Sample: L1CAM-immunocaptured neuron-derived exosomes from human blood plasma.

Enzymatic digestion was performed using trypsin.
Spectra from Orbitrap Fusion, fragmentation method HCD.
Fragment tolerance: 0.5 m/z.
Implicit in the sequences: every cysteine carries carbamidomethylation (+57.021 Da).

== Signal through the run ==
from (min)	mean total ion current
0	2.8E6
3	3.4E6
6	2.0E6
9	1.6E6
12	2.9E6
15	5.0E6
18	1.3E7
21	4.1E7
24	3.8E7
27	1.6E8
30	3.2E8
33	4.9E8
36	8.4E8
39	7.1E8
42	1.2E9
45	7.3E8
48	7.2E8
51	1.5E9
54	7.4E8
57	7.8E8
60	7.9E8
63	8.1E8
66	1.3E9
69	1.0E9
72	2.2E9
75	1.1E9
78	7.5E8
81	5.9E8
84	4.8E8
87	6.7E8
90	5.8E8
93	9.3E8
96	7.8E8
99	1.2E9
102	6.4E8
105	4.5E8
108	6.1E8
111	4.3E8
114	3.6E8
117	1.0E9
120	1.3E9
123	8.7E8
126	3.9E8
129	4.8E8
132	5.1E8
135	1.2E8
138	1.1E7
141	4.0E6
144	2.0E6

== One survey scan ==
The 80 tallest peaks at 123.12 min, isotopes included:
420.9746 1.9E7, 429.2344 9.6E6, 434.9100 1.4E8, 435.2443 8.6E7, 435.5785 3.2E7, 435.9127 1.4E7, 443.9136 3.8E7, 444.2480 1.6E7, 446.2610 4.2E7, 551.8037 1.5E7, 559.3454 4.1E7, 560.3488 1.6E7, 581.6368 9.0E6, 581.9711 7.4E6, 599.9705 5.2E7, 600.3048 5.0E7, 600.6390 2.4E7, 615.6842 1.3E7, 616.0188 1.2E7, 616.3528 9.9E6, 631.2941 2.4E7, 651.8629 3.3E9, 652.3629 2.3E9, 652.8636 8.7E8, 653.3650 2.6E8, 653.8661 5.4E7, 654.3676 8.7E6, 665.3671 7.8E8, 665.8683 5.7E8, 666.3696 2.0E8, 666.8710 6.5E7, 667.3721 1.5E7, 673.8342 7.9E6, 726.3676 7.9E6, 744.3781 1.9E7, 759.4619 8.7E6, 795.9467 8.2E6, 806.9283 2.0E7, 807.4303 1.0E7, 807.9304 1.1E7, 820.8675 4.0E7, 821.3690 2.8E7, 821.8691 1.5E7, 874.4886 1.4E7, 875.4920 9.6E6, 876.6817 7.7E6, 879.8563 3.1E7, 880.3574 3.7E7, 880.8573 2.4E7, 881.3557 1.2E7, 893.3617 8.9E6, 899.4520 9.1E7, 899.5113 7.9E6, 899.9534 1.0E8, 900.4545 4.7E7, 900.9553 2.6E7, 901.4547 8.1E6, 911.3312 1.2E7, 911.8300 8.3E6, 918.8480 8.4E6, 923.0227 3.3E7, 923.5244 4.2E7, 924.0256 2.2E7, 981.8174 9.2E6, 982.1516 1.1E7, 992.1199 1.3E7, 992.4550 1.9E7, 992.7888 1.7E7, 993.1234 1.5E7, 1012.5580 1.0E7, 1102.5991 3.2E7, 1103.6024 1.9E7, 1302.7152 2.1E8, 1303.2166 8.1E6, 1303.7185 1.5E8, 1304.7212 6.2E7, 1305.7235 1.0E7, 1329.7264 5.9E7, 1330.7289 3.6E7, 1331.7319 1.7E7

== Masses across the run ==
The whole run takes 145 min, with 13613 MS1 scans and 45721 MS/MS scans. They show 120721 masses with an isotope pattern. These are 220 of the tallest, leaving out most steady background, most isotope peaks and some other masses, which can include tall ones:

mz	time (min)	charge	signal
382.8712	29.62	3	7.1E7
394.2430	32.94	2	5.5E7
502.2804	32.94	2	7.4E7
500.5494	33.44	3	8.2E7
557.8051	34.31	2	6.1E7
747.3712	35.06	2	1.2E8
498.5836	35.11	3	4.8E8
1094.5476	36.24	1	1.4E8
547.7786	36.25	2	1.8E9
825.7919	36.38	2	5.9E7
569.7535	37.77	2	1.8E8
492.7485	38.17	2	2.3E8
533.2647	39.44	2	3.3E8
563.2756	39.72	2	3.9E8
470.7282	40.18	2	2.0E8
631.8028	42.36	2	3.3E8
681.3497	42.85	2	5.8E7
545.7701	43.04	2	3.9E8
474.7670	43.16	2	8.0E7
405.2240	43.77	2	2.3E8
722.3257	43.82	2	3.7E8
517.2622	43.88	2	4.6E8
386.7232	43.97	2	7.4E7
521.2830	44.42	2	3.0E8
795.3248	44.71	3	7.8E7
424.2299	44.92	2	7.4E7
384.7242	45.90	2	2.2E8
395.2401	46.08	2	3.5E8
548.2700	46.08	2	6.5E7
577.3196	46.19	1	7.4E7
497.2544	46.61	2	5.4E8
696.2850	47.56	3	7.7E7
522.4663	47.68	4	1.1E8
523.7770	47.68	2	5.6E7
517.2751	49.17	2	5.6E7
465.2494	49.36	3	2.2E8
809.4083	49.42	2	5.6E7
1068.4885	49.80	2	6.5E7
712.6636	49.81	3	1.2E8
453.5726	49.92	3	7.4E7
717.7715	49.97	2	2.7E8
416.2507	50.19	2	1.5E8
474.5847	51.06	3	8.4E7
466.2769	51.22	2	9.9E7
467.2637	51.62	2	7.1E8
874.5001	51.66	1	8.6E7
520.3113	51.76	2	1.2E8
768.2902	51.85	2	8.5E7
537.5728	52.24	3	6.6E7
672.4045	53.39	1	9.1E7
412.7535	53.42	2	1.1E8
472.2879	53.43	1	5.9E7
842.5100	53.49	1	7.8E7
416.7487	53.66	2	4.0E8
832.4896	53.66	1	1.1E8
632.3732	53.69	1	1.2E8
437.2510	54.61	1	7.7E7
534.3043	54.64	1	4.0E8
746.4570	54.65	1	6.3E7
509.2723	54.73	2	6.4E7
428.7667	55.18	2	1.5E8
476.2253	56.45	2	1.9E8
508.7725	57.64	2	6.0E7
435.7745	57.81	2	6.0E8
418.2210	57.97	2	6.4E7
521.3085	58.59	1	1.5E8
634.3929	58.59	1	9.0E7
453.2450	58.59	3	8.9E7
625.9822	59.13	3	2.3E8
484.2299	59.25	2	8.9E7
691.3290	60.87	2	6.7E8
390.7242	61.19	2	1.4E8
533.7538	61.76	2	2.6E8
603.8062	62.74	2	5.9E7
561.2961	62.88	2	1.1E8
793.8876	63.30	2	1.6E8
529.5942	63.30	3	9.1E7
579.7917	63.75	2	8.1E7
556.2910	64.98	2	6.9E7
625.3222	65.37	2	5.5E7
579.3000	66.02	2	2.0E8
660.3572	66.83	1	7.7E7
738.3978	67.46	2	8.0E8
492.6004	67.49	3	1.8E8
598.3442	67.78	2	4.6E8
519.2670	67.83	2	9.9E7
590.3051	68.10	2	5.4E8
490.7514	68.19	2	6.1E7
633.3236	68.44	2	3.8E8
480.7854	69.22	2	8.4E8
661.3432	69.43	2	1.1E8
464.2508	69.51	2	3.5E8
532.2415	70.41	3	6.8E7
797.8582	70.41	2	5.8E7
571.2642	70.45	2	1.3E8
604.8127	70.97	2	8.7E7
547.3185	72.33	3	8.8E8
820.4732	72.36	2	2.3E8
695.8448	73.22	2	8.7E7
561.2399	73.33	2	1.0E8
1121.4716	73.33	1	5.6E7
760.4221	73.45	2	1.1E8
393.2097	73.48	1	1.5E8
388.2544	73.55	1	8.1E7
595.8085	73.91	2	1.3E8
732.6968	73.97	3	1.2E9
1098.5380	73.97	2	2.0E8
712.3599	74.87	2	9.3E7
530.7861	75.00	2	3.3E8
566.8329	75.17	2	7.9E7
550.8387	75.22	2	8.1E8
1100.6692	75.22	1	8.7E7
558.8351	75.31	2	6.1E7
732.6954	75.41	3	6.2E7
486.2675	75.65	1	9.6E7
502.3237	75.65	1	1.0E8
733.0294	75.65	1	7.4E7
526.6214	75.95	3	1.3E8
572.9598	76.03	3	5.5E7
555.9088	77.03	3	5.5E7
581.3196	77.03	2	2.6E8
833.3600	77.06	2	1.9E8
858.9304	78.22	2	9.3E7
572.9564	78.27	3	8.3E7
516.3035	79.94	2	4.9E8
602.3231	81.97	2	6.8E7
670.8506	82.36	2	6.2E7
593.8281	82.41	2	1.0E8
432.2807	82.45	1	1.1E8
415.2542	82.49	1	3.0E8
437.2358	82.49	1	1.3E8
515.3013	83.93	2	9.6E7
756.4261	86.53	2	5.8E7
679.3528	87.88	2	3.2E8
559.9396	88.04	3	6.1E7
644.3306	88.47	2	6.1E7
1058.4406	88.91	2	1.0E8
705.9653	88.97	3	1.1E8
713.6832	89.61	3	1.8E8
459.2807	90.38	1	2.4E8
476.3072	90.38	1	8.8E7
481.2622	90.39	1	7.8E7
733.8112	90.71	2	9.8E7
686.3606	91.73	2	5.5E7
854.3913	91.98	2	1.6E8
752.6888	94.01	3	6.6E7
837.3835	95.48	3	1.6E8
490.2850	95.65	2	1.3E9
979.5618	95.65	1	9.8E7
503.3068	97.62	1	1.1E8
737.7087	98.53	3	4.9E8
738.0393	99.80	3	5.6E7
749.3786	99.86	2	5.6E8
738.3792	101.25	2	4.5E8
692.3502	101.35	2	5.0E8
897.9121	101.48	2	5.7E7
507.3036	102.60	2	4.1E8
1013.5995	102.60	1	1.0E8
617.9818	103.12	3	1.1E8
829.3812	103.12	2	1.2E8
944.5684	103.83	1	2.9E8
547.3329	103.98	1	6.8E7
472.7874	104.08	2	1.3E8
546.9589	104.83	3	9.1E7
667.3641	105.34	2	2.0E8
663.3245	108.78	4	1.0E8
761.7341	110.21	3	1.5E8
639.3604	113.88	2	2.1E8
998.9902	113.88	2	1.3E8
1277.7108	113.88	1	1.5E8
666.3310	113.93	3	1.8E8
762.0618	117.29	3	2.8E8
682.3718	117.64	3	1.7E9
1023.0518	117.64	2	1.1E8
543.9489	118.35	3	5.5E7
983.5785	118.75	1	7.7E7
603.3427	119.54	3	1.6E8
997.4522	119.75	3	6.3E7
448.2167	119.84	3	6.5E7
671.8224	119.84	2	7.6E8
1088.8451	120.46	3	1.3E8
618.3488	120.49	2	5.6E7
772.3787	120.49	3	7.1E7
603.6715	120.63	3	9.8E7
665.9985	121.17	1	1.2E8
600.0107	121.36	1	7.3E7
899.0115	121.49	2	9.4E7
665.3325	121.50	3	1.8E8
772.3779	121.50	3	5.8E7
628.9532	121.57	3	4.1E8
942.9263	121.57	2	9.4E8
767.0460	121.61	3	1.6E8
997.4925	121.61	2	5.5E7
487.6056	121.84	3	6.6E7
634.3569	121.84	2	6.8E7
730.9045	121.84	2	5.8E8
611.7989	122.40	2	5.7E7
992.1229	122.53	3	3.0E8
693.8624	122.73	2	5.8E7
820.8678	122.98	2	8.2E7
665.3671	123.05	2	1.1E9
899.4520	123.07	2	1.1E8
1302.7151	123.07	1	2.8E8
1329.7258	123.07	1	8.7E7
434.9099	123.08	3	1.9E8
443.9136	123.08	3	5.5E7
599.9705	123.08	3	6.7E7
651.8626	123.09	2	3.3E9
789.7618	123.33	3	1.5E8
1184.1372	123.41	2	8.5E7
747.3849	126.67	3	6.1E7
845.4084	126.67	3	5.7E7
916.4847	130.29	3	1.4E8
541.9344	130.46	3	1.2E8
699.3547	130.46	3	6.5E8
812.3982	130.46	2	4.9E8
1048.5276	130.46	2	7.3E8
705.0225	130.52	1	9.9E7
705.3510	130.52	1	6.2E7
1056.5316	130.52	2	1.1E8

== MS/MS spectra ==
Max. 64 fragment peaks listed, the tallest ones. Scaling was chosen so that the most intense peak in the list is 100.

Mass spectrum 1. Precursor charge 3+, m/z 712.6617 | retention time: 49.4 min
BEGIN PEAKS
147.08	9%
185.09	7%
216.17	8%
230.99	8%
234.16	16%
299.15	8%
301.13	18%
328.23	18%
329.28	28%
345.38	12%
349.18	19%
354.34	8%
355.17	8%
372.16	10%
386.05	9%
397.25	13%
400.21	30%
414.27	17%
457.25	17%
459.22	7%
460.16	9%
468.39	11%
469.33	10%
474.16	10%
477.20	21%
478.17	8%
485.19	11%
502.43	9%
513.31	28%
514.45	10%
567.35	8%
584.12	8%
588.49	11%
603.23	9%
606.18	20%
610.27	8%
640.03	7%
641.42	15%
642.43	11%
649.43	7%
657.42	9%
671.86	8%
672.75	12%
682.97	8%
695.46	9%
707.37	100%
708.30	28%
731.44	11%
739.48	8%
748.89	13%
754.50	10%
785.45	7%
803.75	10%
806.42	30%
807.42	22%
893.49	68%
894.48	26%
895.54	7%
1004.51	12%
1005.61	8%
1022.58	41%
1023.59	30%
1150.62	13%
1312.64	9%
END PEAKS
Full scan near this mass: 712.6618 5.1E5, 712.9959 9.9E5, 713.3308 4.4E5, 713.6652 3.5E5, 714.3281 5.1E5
Ranking:
- VDNALQSGNSQESVTEQDSK [99%]
Fragment matches:
y1: 147.08
y2-H2O: 216.17
y2: 234.16
a3: 301.13
b3: 329.28
y3: 349.18
y6++: 354.34
b4: 400.21
y4-H2O: 459.22
y4: 477.20
y4 M+1: 478.17
b5: 513.31
b5 M+1: 514.45
y5: 606.18
b6: 641.42
y6: 707.37
y6 M+1: 708.30
y14-H2O++: 739.48
b8: 785.45
y7: 806.42
y8: 893.49
y9-H2O: 1004.51
y9-H2O M+1: 1005.61
y9: 1022.58
y9 M+1: 1023.59
y10: 1150.62
b13-H2O: 1312.64

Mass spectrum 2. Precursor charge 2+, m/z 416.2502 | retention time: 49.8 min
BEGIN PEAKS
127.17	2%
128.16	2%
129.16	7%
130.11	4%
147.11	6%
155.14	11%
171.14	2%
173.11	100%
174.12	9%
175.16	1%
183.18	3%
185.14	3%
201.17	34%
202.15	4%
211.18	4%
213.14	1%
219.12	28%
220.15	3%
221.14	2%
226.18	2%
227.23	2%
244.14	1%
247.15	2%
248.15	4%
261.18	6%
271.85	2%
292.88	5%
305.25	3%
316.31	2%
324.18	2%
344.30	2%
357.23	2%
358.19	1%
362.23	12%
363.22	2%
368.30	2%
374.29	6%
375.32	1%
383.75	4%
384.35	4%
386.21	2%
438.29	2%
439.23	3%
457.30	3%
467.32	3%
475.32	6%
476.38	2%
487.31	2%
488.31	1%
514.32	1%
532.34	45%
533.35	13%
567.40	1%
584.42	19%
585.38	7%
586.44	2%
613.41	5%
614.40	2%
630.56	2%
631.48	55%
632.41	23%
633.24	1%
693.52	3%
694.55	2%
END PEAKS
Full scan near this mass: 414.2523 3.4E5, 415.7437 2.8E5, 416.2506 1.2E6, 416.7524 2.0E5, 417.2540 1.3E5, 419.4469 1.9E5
Ranking:
- SLVGLGGTK [99%]
Fragment matches:
y1-H2O: 129.16
y1: 147.11
a2: 173.11
b2-H2O: 183.18
b2: 201.17
y2: 248.15
y3: 305.25
y4: 362.23
y4 M+1: 363.22
y5-H2O: 457.30
y5: 475.32
y5 M+1: 476.38
y6: 532.34
y6 M+1: 533.35
b7: 584.42
b7 M+1: 585.38
y7-H2O: 613.41
y7: 631.48
y7 M+1: 632.41

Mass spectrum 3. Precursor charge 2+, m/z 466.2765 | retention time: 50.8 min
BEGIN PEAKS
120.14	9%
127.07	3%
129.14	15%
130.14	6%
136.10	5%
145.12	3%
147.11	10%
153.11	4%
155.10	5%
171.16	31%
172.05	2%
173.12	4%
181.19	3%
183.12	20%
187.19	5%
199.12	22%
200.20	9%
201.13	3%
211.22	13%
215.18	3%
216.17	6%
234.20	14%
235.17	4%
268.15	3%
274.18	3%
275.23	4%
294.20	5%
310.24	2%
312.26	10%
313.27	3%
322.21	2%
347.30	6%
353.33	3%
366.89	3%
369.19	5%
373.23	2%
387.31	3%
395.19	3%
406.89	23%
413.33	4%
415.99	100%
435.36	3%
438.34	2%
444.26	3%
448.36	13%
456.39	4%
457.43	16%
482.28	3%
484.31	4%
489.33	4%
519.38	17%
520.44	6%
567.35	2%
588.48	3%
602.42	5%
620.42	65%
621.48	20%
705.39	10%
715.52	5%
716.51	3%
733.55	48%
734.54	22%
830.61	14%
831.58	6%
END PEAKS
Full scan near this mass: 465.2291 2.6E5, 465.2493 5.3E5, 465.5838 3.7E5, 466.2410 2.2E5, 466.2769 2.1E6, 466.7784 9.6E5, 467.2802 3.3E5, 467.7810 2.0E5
Ranking:
- TPLTATLSK [99%]
Fragment matches:
y1-H2O: 129.14
y1: 147.11
a2: 171.16
b2-H2O: 181.19
b2: 199.12
y2: 234.20
b3-H2O: 294.20
b3: 312.26
y3: 347.30
y8-H2O++: 406.89
b4: 413.33
y8++: 415.99
y4: 448.36
a5: 456.39
precursor-H2O++: 457.43
b5: 484.31
y5: 519.38
y5 M+1: 520.44
b6-H2O: 567.35
y6-H2O: 602.42
y6: 620.42
y6 M+1: 621.48
y7-H2O: 715.52
y7: 733.55
y7 M+1: 734.54
y8: 830.61
y8 M+1: 831.58

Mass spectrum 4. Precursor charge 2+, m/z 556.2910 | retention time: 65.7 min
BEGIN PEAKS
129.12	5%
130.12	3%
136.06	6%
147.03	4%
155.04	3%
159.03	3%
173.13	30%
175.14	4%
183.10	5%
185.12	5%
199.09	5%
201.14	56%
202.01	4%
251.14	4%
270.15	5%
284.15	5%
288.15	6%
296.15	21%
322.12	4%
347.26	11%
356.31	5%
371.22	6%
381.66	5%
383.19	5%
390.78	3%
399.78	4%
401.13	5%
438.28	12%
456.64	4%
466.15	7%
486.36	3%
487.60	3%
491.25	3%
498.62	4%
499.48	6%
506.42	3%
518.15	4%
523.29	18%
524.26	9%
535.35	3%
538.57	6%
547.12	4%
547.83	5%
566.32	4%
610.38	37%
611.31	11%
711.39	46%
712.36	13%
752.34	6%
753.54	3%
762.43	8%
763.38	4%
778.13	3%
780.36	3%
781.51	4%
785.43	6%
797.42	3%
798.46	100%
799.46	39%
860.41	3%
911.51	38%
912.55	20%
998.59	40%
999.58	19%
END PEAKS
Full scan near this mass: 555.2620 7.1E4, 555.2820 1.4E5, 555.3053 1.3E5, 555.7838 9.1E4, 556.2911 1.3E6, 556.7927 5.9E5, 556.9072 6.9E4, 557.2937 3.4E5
Ranking:
- ISISTSGGSFR [99%]
Fragment matches:
a2: 173.13
y1: 175.14
b2-H2O: 183.10
b2: 201.14
b3-H2O: 296.15
y2: 322.12
y7-H2O++: 347.26
y7++: 356.31
b4-H2O: 383.19
y8++: 399.78
y4: 466.15
y5: 523.29
y6: 610.38
y6 M+1: 611.31
y7: 711.39
y7 M+1: 712.36
a9: 762.43
y8-H2O: 780.36
y8: 798.46
y8 M+1: 799.46
y9: 911.51
y9 M+1: 912.55
y10: 998.59
y10 M+1: 999.58

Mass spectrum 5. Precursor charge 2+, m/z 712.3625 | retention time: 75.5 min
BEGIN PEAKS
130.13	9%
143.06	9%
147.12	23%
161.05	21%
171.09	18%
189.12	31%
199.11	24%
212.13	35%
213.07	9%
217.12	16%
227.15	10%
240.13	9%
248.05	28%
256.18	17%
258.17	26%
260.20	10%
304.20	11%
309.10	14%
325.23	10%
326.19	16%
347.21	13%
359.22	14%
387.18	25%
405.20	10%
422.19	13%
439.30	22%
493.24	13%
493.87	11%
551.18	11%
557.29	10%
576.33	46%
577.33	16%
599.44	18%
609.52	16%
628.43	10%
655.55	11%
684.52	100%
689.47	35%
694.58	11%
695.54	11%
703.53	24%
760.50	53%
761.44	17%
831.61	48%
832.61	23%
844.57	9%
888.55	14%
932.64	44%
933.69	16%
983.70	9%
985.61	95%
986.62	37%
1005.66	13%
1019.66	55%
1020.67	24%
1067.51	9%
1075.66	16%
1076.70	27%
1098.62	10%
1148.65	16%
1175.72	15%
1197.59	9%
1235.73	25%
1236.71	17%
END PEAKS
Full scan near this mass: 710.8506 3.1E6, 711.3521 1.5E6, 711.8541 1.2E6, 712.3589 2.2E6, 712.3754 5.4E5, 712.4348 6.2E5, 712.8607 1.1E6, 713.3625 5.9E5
Ranking:
- STSESTAALGCLVK [99%]
Fragment matches:
y1-NH3: 130.13
y1: 147.12
b2-H2O: 171.09
b2: 189.12
b3-H2O: 258.17
y3: 359.22
b4-H2O: 387.18
b4: 405.20
y5: 576.33
y5 M+1: 577.33
y6: 689.47
precursor-H2O++: 703.53
y7: 760.50
y7 M+1: 761.44
y8: 831.61
y8 M+1: 832.61
y9: 932.64
y9 M+1: 933.69
y10: 1019.66
y10 M+1: 1020.67
y11: 1148.65
y12: 1235.73
y12 M+1: 1236.71

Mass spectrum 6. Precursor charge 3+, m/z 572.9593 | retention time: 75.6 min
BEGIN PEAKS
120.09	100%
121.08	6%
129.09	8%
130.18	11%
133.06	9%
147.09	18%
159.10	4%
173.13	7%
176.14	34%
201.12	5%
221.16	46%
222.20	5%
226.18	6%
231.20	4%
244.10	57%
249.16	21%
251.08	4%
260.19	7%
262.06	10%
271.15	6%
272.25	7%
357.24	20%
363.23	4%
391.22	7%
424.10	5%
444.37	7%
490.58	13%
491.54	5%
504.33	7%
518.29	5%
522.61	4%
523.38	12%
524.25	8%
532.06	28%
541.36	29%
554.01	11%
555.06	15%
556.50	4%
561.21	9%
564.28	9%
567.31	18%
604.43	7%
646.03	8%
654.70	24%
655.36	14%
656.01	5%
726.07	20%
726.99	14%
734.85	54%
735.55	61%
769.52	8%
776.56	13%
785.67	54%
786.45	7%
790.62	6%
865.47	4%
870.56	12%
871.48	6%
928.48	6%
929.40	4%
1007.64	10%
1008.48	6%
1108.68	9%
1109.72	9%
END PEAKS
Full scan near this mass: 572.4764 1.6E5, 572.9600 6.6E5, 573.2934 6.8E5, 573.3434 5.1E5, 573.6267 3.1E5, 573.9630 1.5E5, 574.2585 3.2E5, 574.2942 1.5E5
Ranking:
- FTCTVTHTDLPSPLK [98%]
Fragment matches:
imm. F: 120.09
y1-H2O: 129.09
y1-NH3: 130.18
y1: 147.09
a2: 221.16
b2-H2O: 231.20
b2: 249.16
y2: 260.19
y5++: 271.15
y3: 357.24
b3-H2O: 391.22
y4: 444.37
y13+++: 490.58
y9++: 504.33
y5-H2O or b9-H2O++: 523.38
y5: 541.36
y10++: 555.06
precursor-H2O+++: 567.31
y11++: 604.43
y12-H2O++: 646.03
y12++: 655.36
y13-H2O++: 726.07
y13++: 734.85
y7: 769.52
y14-H2O++: 776.56
y14++: 785.67
y8: 870.56
y8 M+1: 871.48
y9: 1007.64
y9 M+1: 1008.48
y10: 1108.68

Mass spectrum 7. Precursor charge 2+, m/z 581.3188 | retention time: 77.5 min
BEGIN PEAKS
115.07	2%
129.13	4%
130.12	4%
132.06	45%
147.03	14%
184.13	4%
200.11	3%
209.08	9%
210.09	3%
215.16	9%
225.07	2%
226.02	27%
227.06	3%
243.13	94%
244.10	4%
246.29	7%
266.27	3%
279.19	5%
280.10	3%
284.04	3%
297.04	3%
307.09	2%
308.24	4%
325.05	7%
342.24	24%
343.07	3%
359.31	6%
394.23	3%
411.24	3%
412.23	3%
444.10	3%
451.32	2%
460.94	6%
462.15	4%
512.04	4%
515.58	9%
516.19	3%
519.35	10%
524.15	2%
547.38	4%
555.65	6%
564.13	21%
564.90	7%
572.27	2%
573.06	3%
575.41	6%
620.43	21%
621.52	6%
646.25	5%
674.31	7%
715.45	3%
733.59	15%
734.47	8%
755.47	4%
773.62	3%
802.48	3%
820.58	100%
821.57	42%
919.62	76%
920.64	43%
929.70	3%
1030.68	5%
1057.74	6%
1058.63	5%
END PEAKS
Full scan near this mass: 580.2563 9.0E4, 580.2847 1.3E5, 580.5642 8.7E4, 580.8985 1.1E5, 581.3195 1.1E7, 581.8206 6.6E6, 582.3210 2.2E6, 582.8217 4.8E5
Ranking:
- NQVSLTCLVK [99%]
Fragment matches:
y1-H2O: 129.13
y1-NH3: 130.12
y1: 147.03
a2: 215.16
b2-NH3: 226.02
b2: 243.13
y2: 246.29
b3: 342.24
y3: 359.31
b4-H2O: 411.24
y9-H2O++: 515.58
y4: 519.35
y5: 620.43
y5 M+1: 621.52
y6-H2O: 715.45
y6: 733.59
y6 M+1: 734.47
y7-H2O: 802.48
y7: 820.58
y7 M+1: 821.57
y8: 919.62
y8 M+1: 920.64
y9-NH3: 1030.68

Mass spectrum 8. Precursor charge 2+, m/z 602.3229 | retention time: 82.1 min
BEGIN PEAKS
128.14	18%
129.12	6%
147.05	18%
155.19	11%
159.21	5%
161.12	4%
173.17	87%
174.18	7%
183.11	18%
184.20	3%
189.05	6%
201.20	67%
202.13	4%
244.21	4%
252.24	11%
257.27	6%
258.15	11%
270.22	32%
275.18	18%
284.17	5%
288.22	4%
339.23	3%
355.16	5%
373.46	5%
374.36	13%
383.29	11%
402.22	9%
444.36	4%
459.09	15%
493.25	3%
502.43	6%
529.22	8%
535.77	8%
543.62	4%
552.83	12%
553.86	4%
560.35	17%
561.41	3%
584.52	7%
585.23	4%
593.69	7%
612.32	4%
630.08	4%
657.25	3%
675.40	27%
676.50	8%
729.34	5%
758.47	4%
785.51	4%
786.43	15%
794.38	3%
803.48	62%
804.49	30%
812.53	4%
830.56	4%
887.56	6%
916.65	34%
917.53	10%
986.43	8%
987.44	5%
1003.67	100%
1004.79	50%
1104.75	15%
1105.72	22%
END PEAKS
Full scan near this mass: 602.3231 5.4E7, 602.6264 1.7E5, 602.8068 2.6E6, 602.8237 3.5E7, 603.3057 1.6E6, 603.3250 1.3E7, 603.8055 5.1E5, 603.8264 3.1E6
Ranking:
- VTSIQDWVQK [99%]
Fragment matches:
y1: 147.05
imm. W: 159.21
a2: 173.17
b2-H2O: 183.11
b2: 201.20
y2-H2O: 257.27
y2-NH3: 258.15
b3-H2O: 270.22
y2: 275.18
b3: 288.22
y3: 374.36
b4-H2O: 383.29
y6++: 402.22
y7++: 459.09
y8++: 502.43
b5: 529.22
y9++: 552.83
y4: 560.35
y4 M+1: 561.41
y5: 675.40
y5 M+1: 676.50
y6-H2O: 785.51
y6-NH3: 786.43
y6: 803.48
y6 M+1: 804.49
b7-H2O: 812.53
b7: 830.56
y7: 916.65
y7 M+1: 917.53
y8: 1003.67
y8 M+1: 1004.79
y9: 1104.75

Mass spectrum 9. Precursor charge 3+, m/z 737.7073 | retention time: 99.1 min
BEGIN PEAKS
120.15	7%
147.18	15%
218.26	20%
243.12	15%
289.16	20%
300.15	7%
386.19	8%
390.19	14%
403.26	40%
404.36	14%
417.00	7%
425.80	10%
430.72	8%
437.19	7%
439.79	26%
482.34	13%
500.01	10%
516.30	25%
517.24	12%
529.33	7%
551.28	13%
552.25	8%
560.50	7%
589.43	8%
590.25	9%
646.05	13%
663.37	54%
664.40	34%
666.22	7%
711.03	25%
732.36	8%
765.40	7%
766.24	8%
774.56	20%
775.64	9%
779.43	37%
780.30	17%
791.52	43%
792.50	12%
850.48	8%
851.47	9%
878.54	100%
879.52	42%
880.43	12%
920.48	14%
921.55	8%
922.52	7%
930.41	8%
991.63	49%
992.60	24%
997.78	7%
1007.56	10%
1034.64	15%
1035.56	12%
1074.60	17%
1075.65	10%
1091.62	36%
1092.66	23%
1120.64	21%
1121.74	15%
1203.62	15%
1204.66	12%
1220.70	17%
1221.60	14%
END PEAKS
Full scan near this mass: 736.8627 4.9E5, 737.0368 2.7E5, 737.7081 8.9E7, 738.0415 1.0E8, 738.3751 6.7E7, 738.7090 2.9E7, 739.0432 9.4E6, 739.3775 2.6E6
Ranking:
- LGEHNIDVLEGNEQFINAAK [99%]
Fragment matches:
imm. F: 120.15
y1: 147.18
y2: 218.26
y3: 289.16
b3: 300.15
b7++: 390.19
y4: 403.26
y4 M+1: 404.36
b4: 437.19
b8++: 439.79
y5: 516.30
b5: 551.28
b11++: 589.43
y6: 663.37
b13++: 711.03
y14++: 774.56
b7: 779.43
b7 M+1: 780.30
y7: 791.52
y7 M+1: 792.50
a8: 850.48
b8: 878.54
b8 M+1: 879.52
y8: 920.48
y8 M+1: 921.55
b9: 991.63
b9 M+1: 992.60
b18++: 997.78
y9: 1034.64
y10-NH3: 1074.60
y10-NH3 M+1: 1075.65
y10: 1091.62
y10 M+1: 1092.66
b10: 1120.64
b10 M+1: 1121.74
y11-NH3: 1203.62
y11-NH3 M+1: 1204.66
y11: 1220.70
y11 M+1: 1221.60

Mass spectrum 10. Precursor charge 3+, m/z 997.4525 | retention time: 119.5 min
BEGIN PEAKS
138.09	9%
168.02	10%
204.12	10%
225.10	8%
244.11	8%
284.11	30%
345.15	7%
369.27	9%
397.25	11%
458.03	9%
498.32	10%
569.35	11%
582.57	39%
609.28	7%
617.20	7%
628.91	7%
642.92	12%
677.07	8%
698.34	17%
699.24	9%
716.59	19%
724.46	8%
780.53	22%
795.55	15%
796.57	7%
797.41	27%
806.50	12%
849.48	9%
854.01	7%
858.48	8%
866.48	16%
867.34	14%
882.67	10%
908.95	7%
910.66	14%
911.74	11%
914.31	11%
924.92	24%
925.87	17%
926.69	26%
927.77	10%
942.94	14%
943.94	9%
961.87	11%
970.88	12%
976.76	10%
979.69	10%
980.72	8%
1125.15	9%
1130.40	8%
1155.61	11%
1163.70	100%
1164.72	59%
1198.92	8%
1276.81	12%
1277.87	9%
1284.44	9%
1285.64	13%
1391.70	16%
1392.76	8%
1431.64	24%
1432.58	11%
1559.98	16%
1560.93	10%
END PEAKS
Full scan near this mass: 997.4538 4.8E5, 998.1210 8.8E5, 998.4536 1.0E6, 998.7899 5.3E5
Ranking:
- SHCIAEVENDEM[Oxidation]PADLPSLAADFVESK [99%]
Fragment matches:
b2: 225.10
y3-H2O: 345.15
b4: 498.32
b5: 569.35
y11++: 582.57
y5: 609.28
b11++: 642.92
b6: 698.34
b6 M+1: 699.24
b12++: 716.59
y6: 724.46
y15++: 780.53
y7: 795.55
y7 M+1: 796.57
b7: 797.41
y8-NH3 or b15-NH3++: 849.48
y16++: 854.01
y8: 866.48
y9: 979.69
y9 M+1: 980.72
b21-H2O++: 1125.15
b10: 1155.61
y11: 1163.70
y11 M+1: 1164.72
y12: 1276.81
y12 M+1: 1277.87
y13: 1391.70
y13 M+1: 1392.76
b12: 1431.64
b12 M+1: 1432.58
y15: 1559.98
y15 M+1: 1560.93

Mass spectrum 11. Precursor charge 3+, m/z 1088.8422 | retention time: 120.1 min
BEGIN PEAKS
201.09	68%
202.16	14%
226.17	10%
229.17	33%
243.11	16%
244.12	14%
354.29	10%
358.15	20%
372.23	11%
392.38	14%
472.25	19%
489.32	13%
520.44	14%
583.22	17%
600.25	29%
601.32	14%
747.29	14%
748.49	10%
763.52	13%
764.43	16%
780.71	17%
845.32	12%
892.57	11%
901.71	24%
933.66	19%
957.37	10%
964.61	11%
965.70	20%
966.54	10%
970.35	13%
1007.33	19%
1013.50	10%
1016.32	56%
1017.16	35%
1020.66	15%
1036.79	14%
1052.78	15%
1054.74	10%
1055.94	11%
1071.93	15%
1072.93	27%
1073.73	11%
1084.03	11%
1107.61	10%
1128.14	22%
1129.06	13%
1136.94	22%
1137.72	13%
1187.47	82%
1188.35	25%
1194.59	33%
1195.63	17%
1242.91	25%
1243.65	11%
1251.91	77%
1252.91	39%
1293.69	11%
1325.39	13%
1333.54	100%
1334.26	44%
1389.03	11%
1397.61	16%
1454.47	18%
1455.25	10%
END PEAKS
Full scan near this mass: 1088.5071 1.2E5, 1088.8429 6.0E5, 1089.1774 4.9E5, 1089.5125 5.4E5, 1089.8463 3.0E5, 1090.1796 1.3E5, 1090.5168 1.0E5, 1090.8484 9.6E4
Ranking:
- DIENQYETQITQIEHEVSSSGQEVQSSAK [99%]
Fragment matches:
a2: 201.09
b2: 229.17
b3: 358.15
y4: 392.38
b4: 472.25
y5: 520.44
b5-NH3: 583.22
b5: 600.25
y15++: 780.71
y17-H2O++ or b7: 892.57
y17++: 901.71
y18++: 965.70
y19++: 1016.32
y10: 1020.66
y20++: 1072.93
y11: 1107.61
y21++: 1136.94
y22++: 1187.47
y12: 1194.59
y12 M+1: 1195.63
y23++: 1251.91
y13: 1293.69
y24++: 1333.54
y25++: 1397.61
y26++: 1454.47

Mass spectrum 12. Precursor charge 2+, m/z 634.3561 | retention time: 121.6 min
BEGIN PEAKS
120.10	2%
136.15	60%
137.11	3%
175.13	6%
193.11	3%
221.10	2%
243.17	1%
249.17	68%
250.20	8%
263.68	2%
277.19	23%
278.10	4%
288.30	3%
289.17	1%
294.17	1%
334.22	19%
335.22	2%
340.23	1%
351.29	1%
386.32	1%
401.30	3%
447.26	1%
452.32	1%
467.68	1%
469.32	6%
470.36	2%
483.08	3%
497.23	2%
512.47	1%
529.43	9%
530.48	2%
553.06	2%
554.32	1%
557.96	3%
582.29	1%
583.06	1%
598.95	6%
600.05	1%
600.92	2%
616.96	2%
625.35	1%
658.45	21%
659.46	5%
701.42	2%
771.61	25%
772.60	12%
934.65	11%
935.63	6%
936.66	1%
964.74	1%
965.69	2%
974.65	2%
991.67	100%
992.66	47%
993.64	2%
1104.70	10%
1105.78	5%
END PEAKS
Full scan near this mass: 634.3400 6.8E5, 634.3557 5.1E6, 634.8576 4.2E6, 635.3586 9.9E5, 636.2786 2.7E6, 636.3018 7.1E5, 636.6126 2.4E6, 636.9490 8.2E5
Ranking:
- YLGYLEQLLR [99%]
Fragment matches:
y1: 175.13
a2: 249.17
b2: 277.19
y2: 288.30
b3: 334.22
y3: 401.30
a4: 469.32
y4: 529.43
y4 M+1: 530.48
y5: 658.45
y5 M+1: 659.46
y6: 771.61
y6 M+1: 772.60
y7: 934.65
y7 M+1: 935.63
y8: 991.67
y8 M+1: 992.66
y9: 1104.70
y9 M+1: 1105.78

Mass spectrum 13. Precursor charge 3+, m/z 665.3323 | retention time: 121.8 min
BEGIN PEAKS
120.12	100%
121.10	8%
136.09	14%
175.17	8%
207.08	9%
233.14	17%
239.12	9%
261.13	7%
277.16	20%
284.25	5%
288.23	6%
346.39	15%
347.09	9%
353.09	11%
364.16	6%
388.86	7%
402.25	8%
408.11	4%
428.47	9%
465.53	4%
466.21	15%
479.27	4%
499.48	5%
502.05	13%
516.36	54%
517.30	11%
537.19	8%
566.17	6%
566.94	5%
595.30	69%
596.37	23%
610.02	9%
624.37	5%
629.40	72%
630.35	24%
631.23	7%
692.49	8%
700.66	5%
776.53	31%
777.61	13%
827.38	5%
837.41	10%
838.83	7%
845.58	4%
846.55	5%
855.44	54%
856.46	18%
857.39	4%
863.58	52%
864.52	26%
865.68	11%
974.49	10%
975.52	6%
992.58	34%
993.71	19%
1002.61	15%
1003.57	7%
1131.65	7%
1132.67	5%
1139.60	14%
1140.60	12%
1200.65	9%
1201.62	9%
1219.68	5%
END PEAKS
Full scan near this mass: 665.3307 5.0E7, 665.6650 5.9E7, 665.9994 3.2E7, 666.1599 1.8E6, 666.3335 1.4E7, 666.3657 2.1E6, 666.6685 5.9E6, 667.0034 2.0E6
Ranking:
- THNLEPYFESFINNLR [99%]
Fragment matches:
imm. F: 120.12
imm. Y: 136.09
y1: 175.17
b2: 239.12
y2: 288.23
b3: 353.09
y6++: 388.86
y3: 402.25
b7++: 428.47
b4: 466.21
b8++: 502.05
y4: 516.36
y4 M+1: 517.30
b9++: 566.17
b5: 595.30
b5 M+1: 596.37
b10++: 610.02
y5: 629.40
y5 M+1: 630.35
b6: 692.49
y11++: 700.66
y6: 776.53
y6 M+1: 777.61
b7-H2O: 837.41
y7-NH3: 846.55
b7: 855.44
b7 M+1: 856.46
y7: 863.58
y7 M+1: 864.52
y8: 992.58
y8 M+1: 993.71
b8: 1002.61
b8 M+1: 1003.57
b9: 1131.65
b9 M+1: 1132.67
y9: 1139.60
y9 M+1: 1140.60

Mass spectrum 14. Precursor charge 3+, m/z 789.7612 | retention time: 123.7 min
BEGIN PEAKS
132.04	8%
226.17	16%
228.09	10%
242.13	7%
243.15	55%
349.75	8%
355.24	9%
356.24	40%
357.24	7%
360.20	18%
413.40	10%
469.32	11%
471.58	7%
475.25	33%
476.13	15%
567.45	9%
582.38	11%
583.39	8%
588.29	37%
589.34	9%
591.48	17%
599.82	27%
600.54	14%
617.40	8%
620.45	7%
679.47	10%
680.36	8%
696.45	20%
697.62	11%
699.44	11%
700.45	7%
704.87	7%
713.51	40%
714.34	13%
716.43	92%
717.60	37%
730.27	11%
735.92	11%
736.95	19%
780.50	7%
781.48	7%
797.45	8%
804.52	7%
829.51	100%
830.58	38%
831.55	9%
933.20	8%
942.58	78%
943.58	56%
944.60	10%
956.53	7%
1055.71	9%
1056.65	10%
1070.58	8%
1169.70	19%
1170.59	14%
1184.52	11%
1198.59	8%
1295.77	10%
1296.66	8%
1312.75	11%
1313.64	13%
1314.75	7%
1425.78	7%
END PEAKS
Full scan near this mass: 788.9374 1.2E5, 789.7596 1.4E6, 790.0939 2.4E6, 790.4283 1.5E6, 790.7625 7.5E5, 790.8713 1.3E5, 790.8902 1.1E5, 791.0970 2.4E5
Ranking:
- NQILNLTTDNANILLQIDNAR [99%]
Fragment matches:
b2-NH3: 226.17
y2-H2O: 228.09
b2: 243.15
b3: 356.24
b3 M+1: 357.24
y3: 360.20
b4: 469.32
y4: 475.25
b5: 583.39
y5: 588.29
y5 M+1: 589.34
b11++: 599.82
b6-NH3: 679.47
b6: 696.45
b6 M+1: 697.62
y6-NH3: 699.44
y6-NH3 M+1: 700.45
b13++: 713.51
y6: 716.43
y6 M+1: 717.60
b7-NH3: 780.50
b7: 797.45
y7: 829.51
y7 M+1: 830.58
y8: 942.58
y8 M+1: 943.58
y9: 1055.71
y10: 1169.70
y10 M+1: 1170.59
b11: 1198.59
b12: 1312.75
b13: 1425.78

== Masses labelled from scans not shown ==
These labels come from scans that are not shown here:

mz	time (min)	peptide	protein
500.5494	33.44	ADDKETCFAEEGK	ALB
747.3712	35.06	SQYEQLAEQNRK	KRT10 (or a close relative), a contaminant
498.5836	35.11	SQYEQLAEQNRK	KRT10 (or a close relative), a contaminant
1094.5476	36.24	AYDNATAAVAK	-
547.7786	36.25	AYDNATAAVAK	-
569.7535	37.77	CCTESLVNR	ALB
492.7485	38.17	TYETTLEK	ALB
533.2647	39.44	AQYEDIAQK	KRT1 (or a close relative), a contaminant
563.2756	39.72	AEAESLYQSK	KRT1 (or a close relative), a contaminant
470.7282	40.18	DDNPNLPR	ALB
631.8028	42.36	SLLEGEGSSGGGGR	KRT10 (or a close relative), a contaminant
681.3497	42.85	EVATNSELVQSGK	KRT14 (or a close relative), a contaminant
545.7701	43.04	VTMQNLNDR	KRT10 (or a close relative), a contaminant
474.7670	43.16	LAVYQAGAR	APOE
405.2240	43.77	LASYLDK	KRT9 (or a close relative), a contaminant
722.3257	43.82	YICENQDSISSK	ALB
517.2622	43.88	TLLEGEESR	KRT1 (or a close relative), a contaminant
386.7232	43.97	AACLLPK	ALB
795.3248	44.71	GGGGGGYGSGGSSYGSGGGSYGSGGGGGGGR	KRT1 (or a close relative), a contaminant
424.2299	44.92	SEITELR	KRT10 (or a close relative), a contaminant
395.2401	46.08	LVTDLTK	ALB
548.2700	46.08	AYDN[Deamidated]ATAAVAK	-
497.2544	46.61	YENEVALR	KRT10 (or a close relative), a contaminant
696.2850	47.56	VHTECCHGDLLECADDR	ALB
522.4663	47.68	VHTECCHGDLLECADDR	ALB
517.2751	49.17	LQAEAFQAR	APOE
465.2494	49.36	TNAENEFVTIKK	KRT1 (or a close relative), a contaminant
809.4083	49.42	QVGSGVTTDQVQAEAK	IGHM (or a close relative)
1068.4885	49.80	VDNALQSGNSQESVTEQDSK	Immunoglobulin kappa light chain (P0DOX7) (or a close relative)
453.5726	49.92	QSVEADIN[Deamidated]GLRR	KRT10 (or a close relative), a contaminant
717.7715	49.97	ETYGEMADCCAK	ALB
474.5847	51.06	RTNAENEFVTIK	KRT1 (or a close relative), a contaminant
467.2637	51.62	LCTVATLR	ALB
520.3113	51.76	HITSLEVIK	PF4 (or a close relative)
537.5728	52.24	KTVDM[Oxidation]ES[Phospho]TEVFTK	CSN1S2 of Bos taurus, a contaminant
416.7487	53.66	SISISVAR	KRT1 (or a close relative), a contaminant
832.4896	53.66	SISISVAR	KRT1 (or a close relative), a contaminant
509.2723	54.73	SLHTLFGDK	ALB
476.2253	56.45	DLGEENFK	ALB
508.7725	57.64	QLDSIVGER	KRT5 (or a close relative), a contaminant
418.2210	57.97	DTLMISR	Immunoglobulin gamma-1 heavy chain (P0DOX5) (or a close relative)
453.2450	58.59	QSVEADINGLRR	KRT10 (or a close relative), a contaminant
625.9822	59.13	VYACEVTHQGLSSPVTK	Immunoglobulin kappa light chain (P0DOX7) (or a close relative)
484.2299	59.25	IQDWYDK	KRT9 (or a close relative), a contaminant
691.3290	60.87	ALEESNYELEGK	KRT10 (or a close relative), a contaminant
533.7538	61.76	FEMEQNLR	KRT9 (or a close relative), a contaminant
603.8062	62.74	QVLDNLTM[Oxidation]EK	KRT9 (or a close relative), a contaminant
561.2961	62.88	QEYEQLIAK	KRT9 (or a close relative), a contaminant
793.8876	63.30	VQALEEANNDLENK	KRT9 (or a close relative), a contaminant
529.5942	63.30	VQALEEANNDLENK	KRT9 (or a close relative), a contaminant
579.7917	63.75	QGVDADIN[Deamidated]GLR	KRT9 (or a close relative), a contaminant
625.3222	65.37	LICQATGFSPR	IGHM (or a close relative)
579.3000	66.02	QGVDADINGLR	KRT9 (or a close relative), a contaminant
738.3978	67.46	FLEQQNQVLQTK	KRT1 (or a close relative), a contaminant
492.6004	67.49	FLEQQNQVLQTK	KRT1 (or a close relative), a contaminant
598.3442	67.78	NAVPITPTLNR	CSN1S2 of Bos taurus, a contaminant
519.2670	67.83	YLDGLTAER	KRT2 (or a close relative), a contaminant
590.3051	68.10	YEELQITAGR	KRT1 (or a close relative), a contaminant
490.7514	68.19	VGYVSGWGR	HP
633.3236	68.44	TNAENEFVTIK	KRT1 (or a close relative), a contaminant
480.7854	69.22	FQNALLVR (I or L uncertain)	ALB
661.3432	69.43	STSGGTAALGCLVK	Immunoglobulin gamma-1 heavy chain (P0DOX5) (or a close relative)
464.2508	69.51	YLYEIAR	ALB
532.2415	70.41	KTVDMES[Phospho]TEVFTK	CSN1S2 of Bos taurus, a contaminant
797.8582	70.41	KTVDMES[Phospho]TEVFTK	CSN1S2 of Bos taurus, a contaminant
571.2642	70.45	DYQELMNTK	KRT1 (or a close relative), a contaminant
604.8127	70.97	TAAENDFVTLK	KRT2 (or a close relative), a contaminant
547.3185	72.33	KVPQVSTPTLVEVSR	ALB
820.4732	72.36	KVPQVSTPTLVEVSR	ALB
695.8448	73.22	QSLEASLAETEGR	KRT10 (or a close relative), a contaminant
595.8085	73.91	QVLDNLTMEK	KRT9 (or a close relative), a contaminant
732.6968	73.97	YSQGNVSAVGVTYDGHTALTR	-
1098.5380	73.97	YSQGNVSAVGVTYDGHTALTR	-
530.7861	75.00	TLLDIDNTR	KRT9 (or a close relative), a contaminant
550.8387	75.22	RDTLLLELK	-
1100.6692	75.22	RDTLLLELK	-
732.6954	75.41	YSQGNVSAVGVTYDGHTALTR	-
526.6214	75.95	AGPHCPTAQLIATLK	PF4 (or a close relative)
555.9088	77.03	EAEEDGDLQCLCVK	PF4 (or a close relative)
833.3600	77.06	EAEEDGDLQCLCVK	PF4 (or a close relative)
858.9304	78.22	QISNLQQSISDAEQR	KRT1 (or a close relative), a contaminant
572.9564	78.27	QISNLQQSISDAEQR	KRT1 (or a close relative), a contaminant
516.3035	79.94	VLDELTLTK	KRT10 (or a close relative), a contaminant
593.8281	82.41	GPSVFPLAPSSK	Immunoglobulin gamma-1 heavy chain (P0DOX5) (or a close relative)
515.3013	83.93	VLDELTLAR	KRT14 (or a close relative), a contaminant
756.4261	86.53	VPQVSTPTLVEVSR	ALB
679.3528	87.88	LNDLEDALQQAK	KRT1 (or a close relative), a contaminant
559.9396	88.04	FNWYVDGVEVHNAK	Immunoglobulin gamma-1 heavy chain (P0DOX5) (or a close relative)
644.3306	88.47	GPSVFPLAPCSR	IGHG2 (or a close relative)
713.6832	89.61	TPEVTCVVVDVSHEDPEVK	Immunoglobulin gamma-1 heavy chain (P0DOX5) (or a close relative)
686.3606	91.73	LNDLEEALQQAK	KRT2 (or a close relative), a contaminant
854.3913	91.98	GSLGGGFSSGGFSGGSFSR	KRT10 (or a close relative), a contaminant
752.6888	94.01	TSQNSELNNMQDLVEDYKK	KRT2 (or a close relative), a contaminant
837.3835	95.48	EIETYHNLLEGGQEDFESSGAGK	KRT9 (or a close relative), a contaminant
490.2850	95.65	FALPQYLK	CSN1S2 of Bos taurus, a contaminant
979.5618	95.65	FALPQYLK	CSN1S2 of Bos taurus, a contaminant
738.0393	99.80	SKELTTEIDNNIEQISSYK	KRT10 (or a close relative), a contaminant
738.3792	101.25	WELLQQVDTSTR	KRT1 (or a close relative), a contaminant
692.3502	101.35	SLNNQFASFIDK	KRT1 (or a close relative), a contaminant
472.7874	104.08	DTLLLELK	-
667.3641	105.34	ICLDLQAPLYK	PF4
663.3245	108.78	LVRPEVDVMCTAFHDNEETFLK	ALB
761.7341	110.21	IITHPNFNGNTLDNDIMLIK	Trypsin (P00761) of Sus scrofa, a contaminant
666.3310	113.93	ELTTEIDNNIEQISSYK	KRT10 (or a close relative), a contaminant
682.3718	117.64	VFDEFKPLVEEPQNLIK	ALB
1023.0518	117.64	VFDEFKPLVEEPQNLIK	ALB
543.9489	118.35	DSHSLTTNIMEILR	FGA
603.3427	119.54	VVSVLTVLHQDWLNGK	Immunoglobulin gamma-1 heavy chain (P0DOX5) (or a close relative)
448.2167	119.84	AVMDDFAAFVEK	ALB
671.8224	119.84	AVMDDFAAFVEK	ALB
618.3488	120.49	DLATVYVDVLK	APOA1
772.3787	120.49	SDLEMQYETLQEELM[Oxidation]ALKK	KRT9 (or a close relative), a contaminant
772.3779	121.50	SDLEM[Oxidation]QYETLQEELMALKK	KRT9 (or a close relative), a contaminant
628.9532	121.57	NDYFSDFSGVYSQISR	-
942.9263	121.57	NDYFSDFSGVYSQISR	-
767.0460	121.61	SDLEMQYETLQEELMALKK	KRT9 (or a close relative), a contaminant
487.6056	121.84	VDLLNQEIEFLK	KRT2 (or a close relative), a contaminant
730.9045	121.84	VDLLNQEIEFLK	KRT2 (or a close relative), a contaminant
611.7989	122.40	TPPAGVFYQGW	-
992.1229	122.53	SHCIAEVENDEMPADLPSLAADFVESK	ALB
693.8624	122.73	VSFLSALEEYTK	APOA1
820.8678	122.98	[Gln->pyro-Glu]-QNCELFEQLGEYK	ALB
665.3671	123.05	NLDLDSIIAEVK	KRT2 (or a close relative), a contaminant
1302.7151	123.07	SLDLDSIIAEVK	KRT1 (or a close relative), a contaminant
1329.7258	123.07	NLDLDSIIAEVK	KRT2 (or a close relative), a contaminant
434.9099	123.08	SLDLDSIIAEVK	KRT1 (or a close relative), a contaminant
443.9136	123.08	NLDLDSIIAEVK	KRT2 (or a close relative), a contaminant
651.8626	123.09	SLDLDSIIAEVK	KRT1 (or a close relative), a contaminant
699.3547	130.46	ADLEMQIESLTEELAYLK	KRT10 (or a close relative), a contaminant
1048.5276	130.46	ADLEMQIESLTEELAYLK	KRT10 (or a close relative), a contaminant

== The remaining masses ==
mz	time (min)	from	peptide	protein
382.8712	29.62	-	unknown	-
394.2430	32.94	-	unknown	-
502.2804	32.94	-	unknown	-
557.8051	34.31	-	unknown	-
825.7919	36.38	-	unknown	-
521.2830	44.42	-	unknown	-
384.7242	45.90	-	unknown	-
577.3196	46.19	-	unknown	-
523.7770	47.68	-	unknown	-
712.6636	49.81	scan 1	VDNALQSGNSQESVTEQDSK	Immunoglobulin kappa light chain (P0DOX7) (or a close relative)
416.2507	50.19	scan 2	SLVGLGGTK	KRT2 (or a close relative), a contaminant
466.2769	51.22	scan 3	TPLTATLSK	IGHA1
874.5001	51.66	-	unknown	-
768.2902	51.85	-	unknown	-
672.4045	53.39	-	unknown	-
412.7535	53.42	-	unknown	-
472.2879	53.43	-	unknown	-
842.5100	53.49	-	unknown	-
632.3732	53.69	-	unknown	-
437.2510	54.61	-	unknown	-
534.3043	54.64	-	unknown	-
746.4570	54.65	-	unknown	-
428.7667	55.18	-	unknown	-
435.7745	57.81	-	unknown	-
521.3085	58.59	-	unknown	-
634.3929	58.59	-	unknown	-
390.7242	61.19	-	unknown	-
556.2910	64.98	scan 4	ISISTSGGSFR	KRT5 (or a close relative), a contaminant
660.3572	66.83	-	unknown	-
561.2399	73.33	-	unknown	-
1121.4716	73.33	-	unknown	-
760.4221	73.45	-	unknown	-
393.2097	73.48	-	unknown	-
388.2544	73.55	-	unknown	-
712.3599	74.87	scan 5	STSESTAALGCLVK	IGHG2 (or a close relative)
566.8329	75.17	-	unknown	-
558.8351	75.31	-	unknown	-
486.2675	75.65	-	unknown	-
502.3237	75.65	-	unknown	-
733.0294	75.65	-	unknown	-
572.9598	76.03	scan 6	FTCTVTHTDLPSPLK	IGHM (or a close relative)
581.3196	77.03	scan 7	NQVSLTCLVK	Immunoglobulin gamma-1 heavy chain (P0DOX5) (or a close relative)
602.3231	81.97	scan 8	VTSIQDWVQK	HP
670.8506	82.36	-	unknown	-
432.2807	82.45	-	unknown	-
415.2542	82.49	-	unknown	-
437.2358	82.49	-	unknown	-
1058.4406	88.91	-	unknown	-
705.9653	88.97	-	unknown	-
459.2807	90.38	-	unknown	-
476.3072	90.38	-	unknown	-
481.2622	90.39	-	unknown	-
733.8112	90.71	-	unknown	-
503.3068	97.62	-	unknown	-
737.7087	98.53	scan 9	LGEHNIDVLEGNEQFINAAK	Trypsin (P00761) of Sus scrofa, a contaminant
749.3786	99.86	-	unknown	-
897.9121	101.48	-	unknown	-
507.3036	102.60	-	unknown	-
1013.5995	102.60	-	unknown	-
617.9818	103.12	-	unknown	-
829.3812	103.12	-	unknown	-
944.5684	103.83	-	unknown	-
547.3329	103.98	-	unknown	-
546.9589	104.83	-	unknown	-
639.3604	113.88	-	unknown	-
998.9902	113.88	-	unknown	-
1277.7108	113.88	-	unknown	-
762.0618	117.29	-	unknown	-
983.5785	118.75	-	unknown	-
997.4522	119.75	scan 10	SHCIAEVENDEM[Oxidation]PADLPSLAADFVESK	ALB
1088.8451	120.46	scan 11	DIENQYETQITQIEHEVSSSGQEVQSSAK	KRT9 (or a close relative), a contaminant
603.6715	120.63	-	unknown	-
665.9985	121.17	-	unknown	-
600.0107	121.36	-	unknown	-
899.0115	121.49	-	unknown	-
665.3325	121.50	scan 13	THNLEPYFESFINNLR	KRT1 (or a close relative), a contaminant
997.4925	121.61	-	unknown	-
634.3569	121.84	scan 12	YLGYLEQLLR	CSN1S1 of Bos taurus, a contaminant
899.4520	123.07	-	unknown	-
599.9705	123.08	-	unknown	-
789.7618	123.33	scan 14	NQILNLTTDNANILLQIDNAR	KRT10 (or a close relative), a contaminant
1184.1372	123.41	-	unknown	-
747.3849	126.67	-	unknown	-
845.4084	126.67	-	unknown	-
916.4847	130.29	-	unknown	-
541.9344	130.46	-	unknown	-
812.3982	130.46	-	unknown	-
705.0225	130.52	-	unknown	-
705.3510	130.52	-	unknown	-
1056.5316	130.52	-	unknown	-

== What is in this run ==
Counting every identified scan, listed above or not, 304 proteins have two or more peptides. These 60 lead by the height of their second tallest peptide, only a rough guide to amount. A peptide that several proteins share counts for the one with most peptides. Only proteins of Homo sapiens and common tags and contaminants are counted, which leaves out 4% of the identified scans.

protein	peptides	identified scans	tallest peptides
Albumin (ALB, P02768)	132	610	9.8E8 8.8E8 8.4E8
Keratin, type II cytoskeletal 1 (KRT1, P04264), a common contaminant	154	685	3.3E9 8.0E8 6.9E8
Trypsin (P00761, Sus scrofa), a common contaminant	18	75	1.1E9 7.2E8 4.9E8
Keratin, type I cytoskeletal 10 (KRT10, P13645), a common contaminant	95	395	7.3E8 6.7E8 5.4E8
Keratin, type II cytoskeletal 2 epidermal (KRT2, P35908), a common contaminant	96	367	1.1E9 5.8E8 2.9E8
Alpha-S2-casein (CSN1S2, P02663, Bos taurus), a common contaminant	31	92	1.3E9 4.6E8 1.1E8
Keratin, type I cytoskeletal 9 (KRT9, P35527), a common contaminant	111	556	3.3E8 2.6E8 2.3E8
Platelet factor 4 (PF4, P02776)	9	61	2.0E8 1.9E8 1.3E8
Immunoglobulin gamma-1 heavy chain (P0DOX5)	38	120	2.6E8 1.8E8 1.6E8
Immunoglobulin kappa light chain (P0DOX7)	25	95	2.3E8 1.2E8 4.3E7
Apolipoprotein E (APOE, P02649)	27	91	1.3E8 1.0E8 8.0E7
Keratin, type I cytoskeletal 14 (KRT14, P02533), a common contaminant	55	155	9.6E7 9.4E7 5.8E7
Keratin, type II cytoskeletal 5 (KRT5, P13647), a common contaminant	46	104	8.3E7 6.9E7 6.0E7
Haptoglobin (HP, P00738)	39	107	6.8E7 6.1E7 5.1E7
Immunoglobulin heavy constant gamma 2 (IGHG2, P01859)	19	95	9.3E7 6.1E7 4.9E7
Immunoglobulin heavy constant mu (IGHM, P01871)	33	108	6.4E7 5.6E7 5.5E7
Apolipoprotein A-I (APOA1, P02647)	30	69	5.8E7 5.6E7 5.2E7
Fibrinogen alpha chain (FGA, P02671)	45	125	5.7E7 5.5E7 2.9E7
Fibrinogen beta chain (FGB, P02675)	50	157	5.7E7 5.4E7 3.9E7
Immunoglobulin heavy constant alpha 1 (IGHA1, P01876)	21	53	9.9E7 5.2E7 4.7E7
Fibrinogen gamma chain (FGG, P02679)	45	131	4.8E7 4.5E7 2.9E7
Alpha-1-antitrypsin (SERPINA1, P01009)	28	80	4.4E7 4.4E7 3.9E7
Serotransferrin (TF, P02787)	45	98	4.7E7 4.3E7 3.3E7
Keratin, type II cytoskeletal 6B (KRT6B, P04259), a common contaminant	30	47	4.2E7 3.9E7 2.8E7
Keratin, type II cytoskeletal 6A (KRT6A, P02538), a common contaminant	8	18	3.8E7 3.8E7 2.8E7
Immunoglobulin lambda-1 light chain (P0DOX8) (or a close relative)	9	29	1.1E8 3.3E7 2.8E7
Keratin, type I cytoskeletal 16 (KRT16, P08779), a common contaminant	30	81	3.0E7 2.8E7 1.8E7
Alpha-S1-casein (CSN1S1, P02662, Bos taurus), a common contaminant	7	16	6.8E7 2.8E7 4.9E6
Vitronectin (VTN, P04004)	23	50	2.8E7 2.5E7 2.4E7
Alpha-2-macroglobulin (A2M, P01023)	71	180	3.3E7 1.9E7 1.8E7
Hemoglobin subunit beta (HBB, P68871)	13	20	4.5E7 1.6E7 1.3E7
Alpha-1-acid glycoprotein 1 (ORM1, P02763)	7	17	1.7E7 1.6E7 7.1E6
Coagulation factor V (F5, P12259)	72	115	1.8E7 1.5E7 1.5E7
Hemopexin (HPX, P02790)	16	35	1.9E7 1.5E7 1.0E7
Complement C3 (C3, P01024)	91	154	1.4E7 1.4E7 1.4E7
Cadherin-1 (CDH1, P12830)	3	6	3.1E7 1.3E7 1.2E7
Proteoglycan 4 (PRG4, Q92954)	23	36	1.3E7 1.1E7 1.0E7
Beta-2-glycoprotein 1 (APOH, P02749)	15	29	9.5E6 9.3E6 8.7E6
Multimerin-1 (MMRN1, Q13201)	29	51	1.0E7 9.0E6 6.9E6
Clusterin (CLU, P10909)	14	26	1.5E7 9.0E6 7.4E6
Apolipoprotein C-I (APOC1, P02654)	6	13	1.9E7 8.7E6 4.0E6
Hemoglobin subunit alpha (HBA1, P69905)	7	17	1.8E7 8.4E6 3.4E6
Immunoglobulin heavy constant gamma 3 (IGHG3, P01860)	8	20	9.6E6 7.4E6 3.1E6
Desmoplakin (DSP, P15924)	95	132	8.3E6 7.1E6 5.7E6
Alpha-1-antichymotrypsin (SERPINA3, P01011)	16	21	9.6E6 6.2E6 2.5E6
Vitamin D-binding protein (GC, P02774)	25	37	7.8E6 6.1E6 5.6E6
Apolipoprotein D (APOD, P05090)	8	14	6.8E6 6.1E6 3.2E6
Transthyretin (TTR, P02766)	15	27	1.1E7 5.9E6 3.2E6
Protein S100-A9 (S100A9, P06702)	4	13	1.3E7 5.9E6 2.7E6
Immunoglobulin kappa variable 4-1 (IGKV4-1, P06312)	4	6	6.3E6 5.9E6 4.8E6
Apolipoprotein C-III (APOC3, P02656)	4	5	1.1E7 5.8E6 3.0E6
Kininogen-1 (KNG1, P01042)	21	29	7.1E6 5.7E6 2.2E6
Zinc-alpha-2-glycoprotein (AZGP1, P25311)	13	17	5.9E6 5.7E6 5.2E6
Keratin, type I cytoskeletal 17 (KRT17, Q04695), a common contaminant	17	30	1.7E7 5.6E6 4.3E6
Ceruloplasmin (CP, P00450)	32	46	6.1E6 5.4E6 2.8E6
CD5 antigen-like (CD5L, O43866)	10	14	6.0E6 5.4E6 1.9E6
Keratin, type I cytoskeletal 13 (KRT13, P13646), a common contaminant	19	26	6.0E6 5.3E6 5.2E6
Insulin-like growth factor-binding protein 3 (IGFBP3, P17936)	10	15	5.8E6 5.3E6 3.2E6
Peroxiredoxin-2 (PRDX2, P32119)	8	9	7.1E6 5.3E6 3.9E6
Complement C4-A (C4A, P0C0L4)	57	72	6.2E6 5.1E6 4.9E6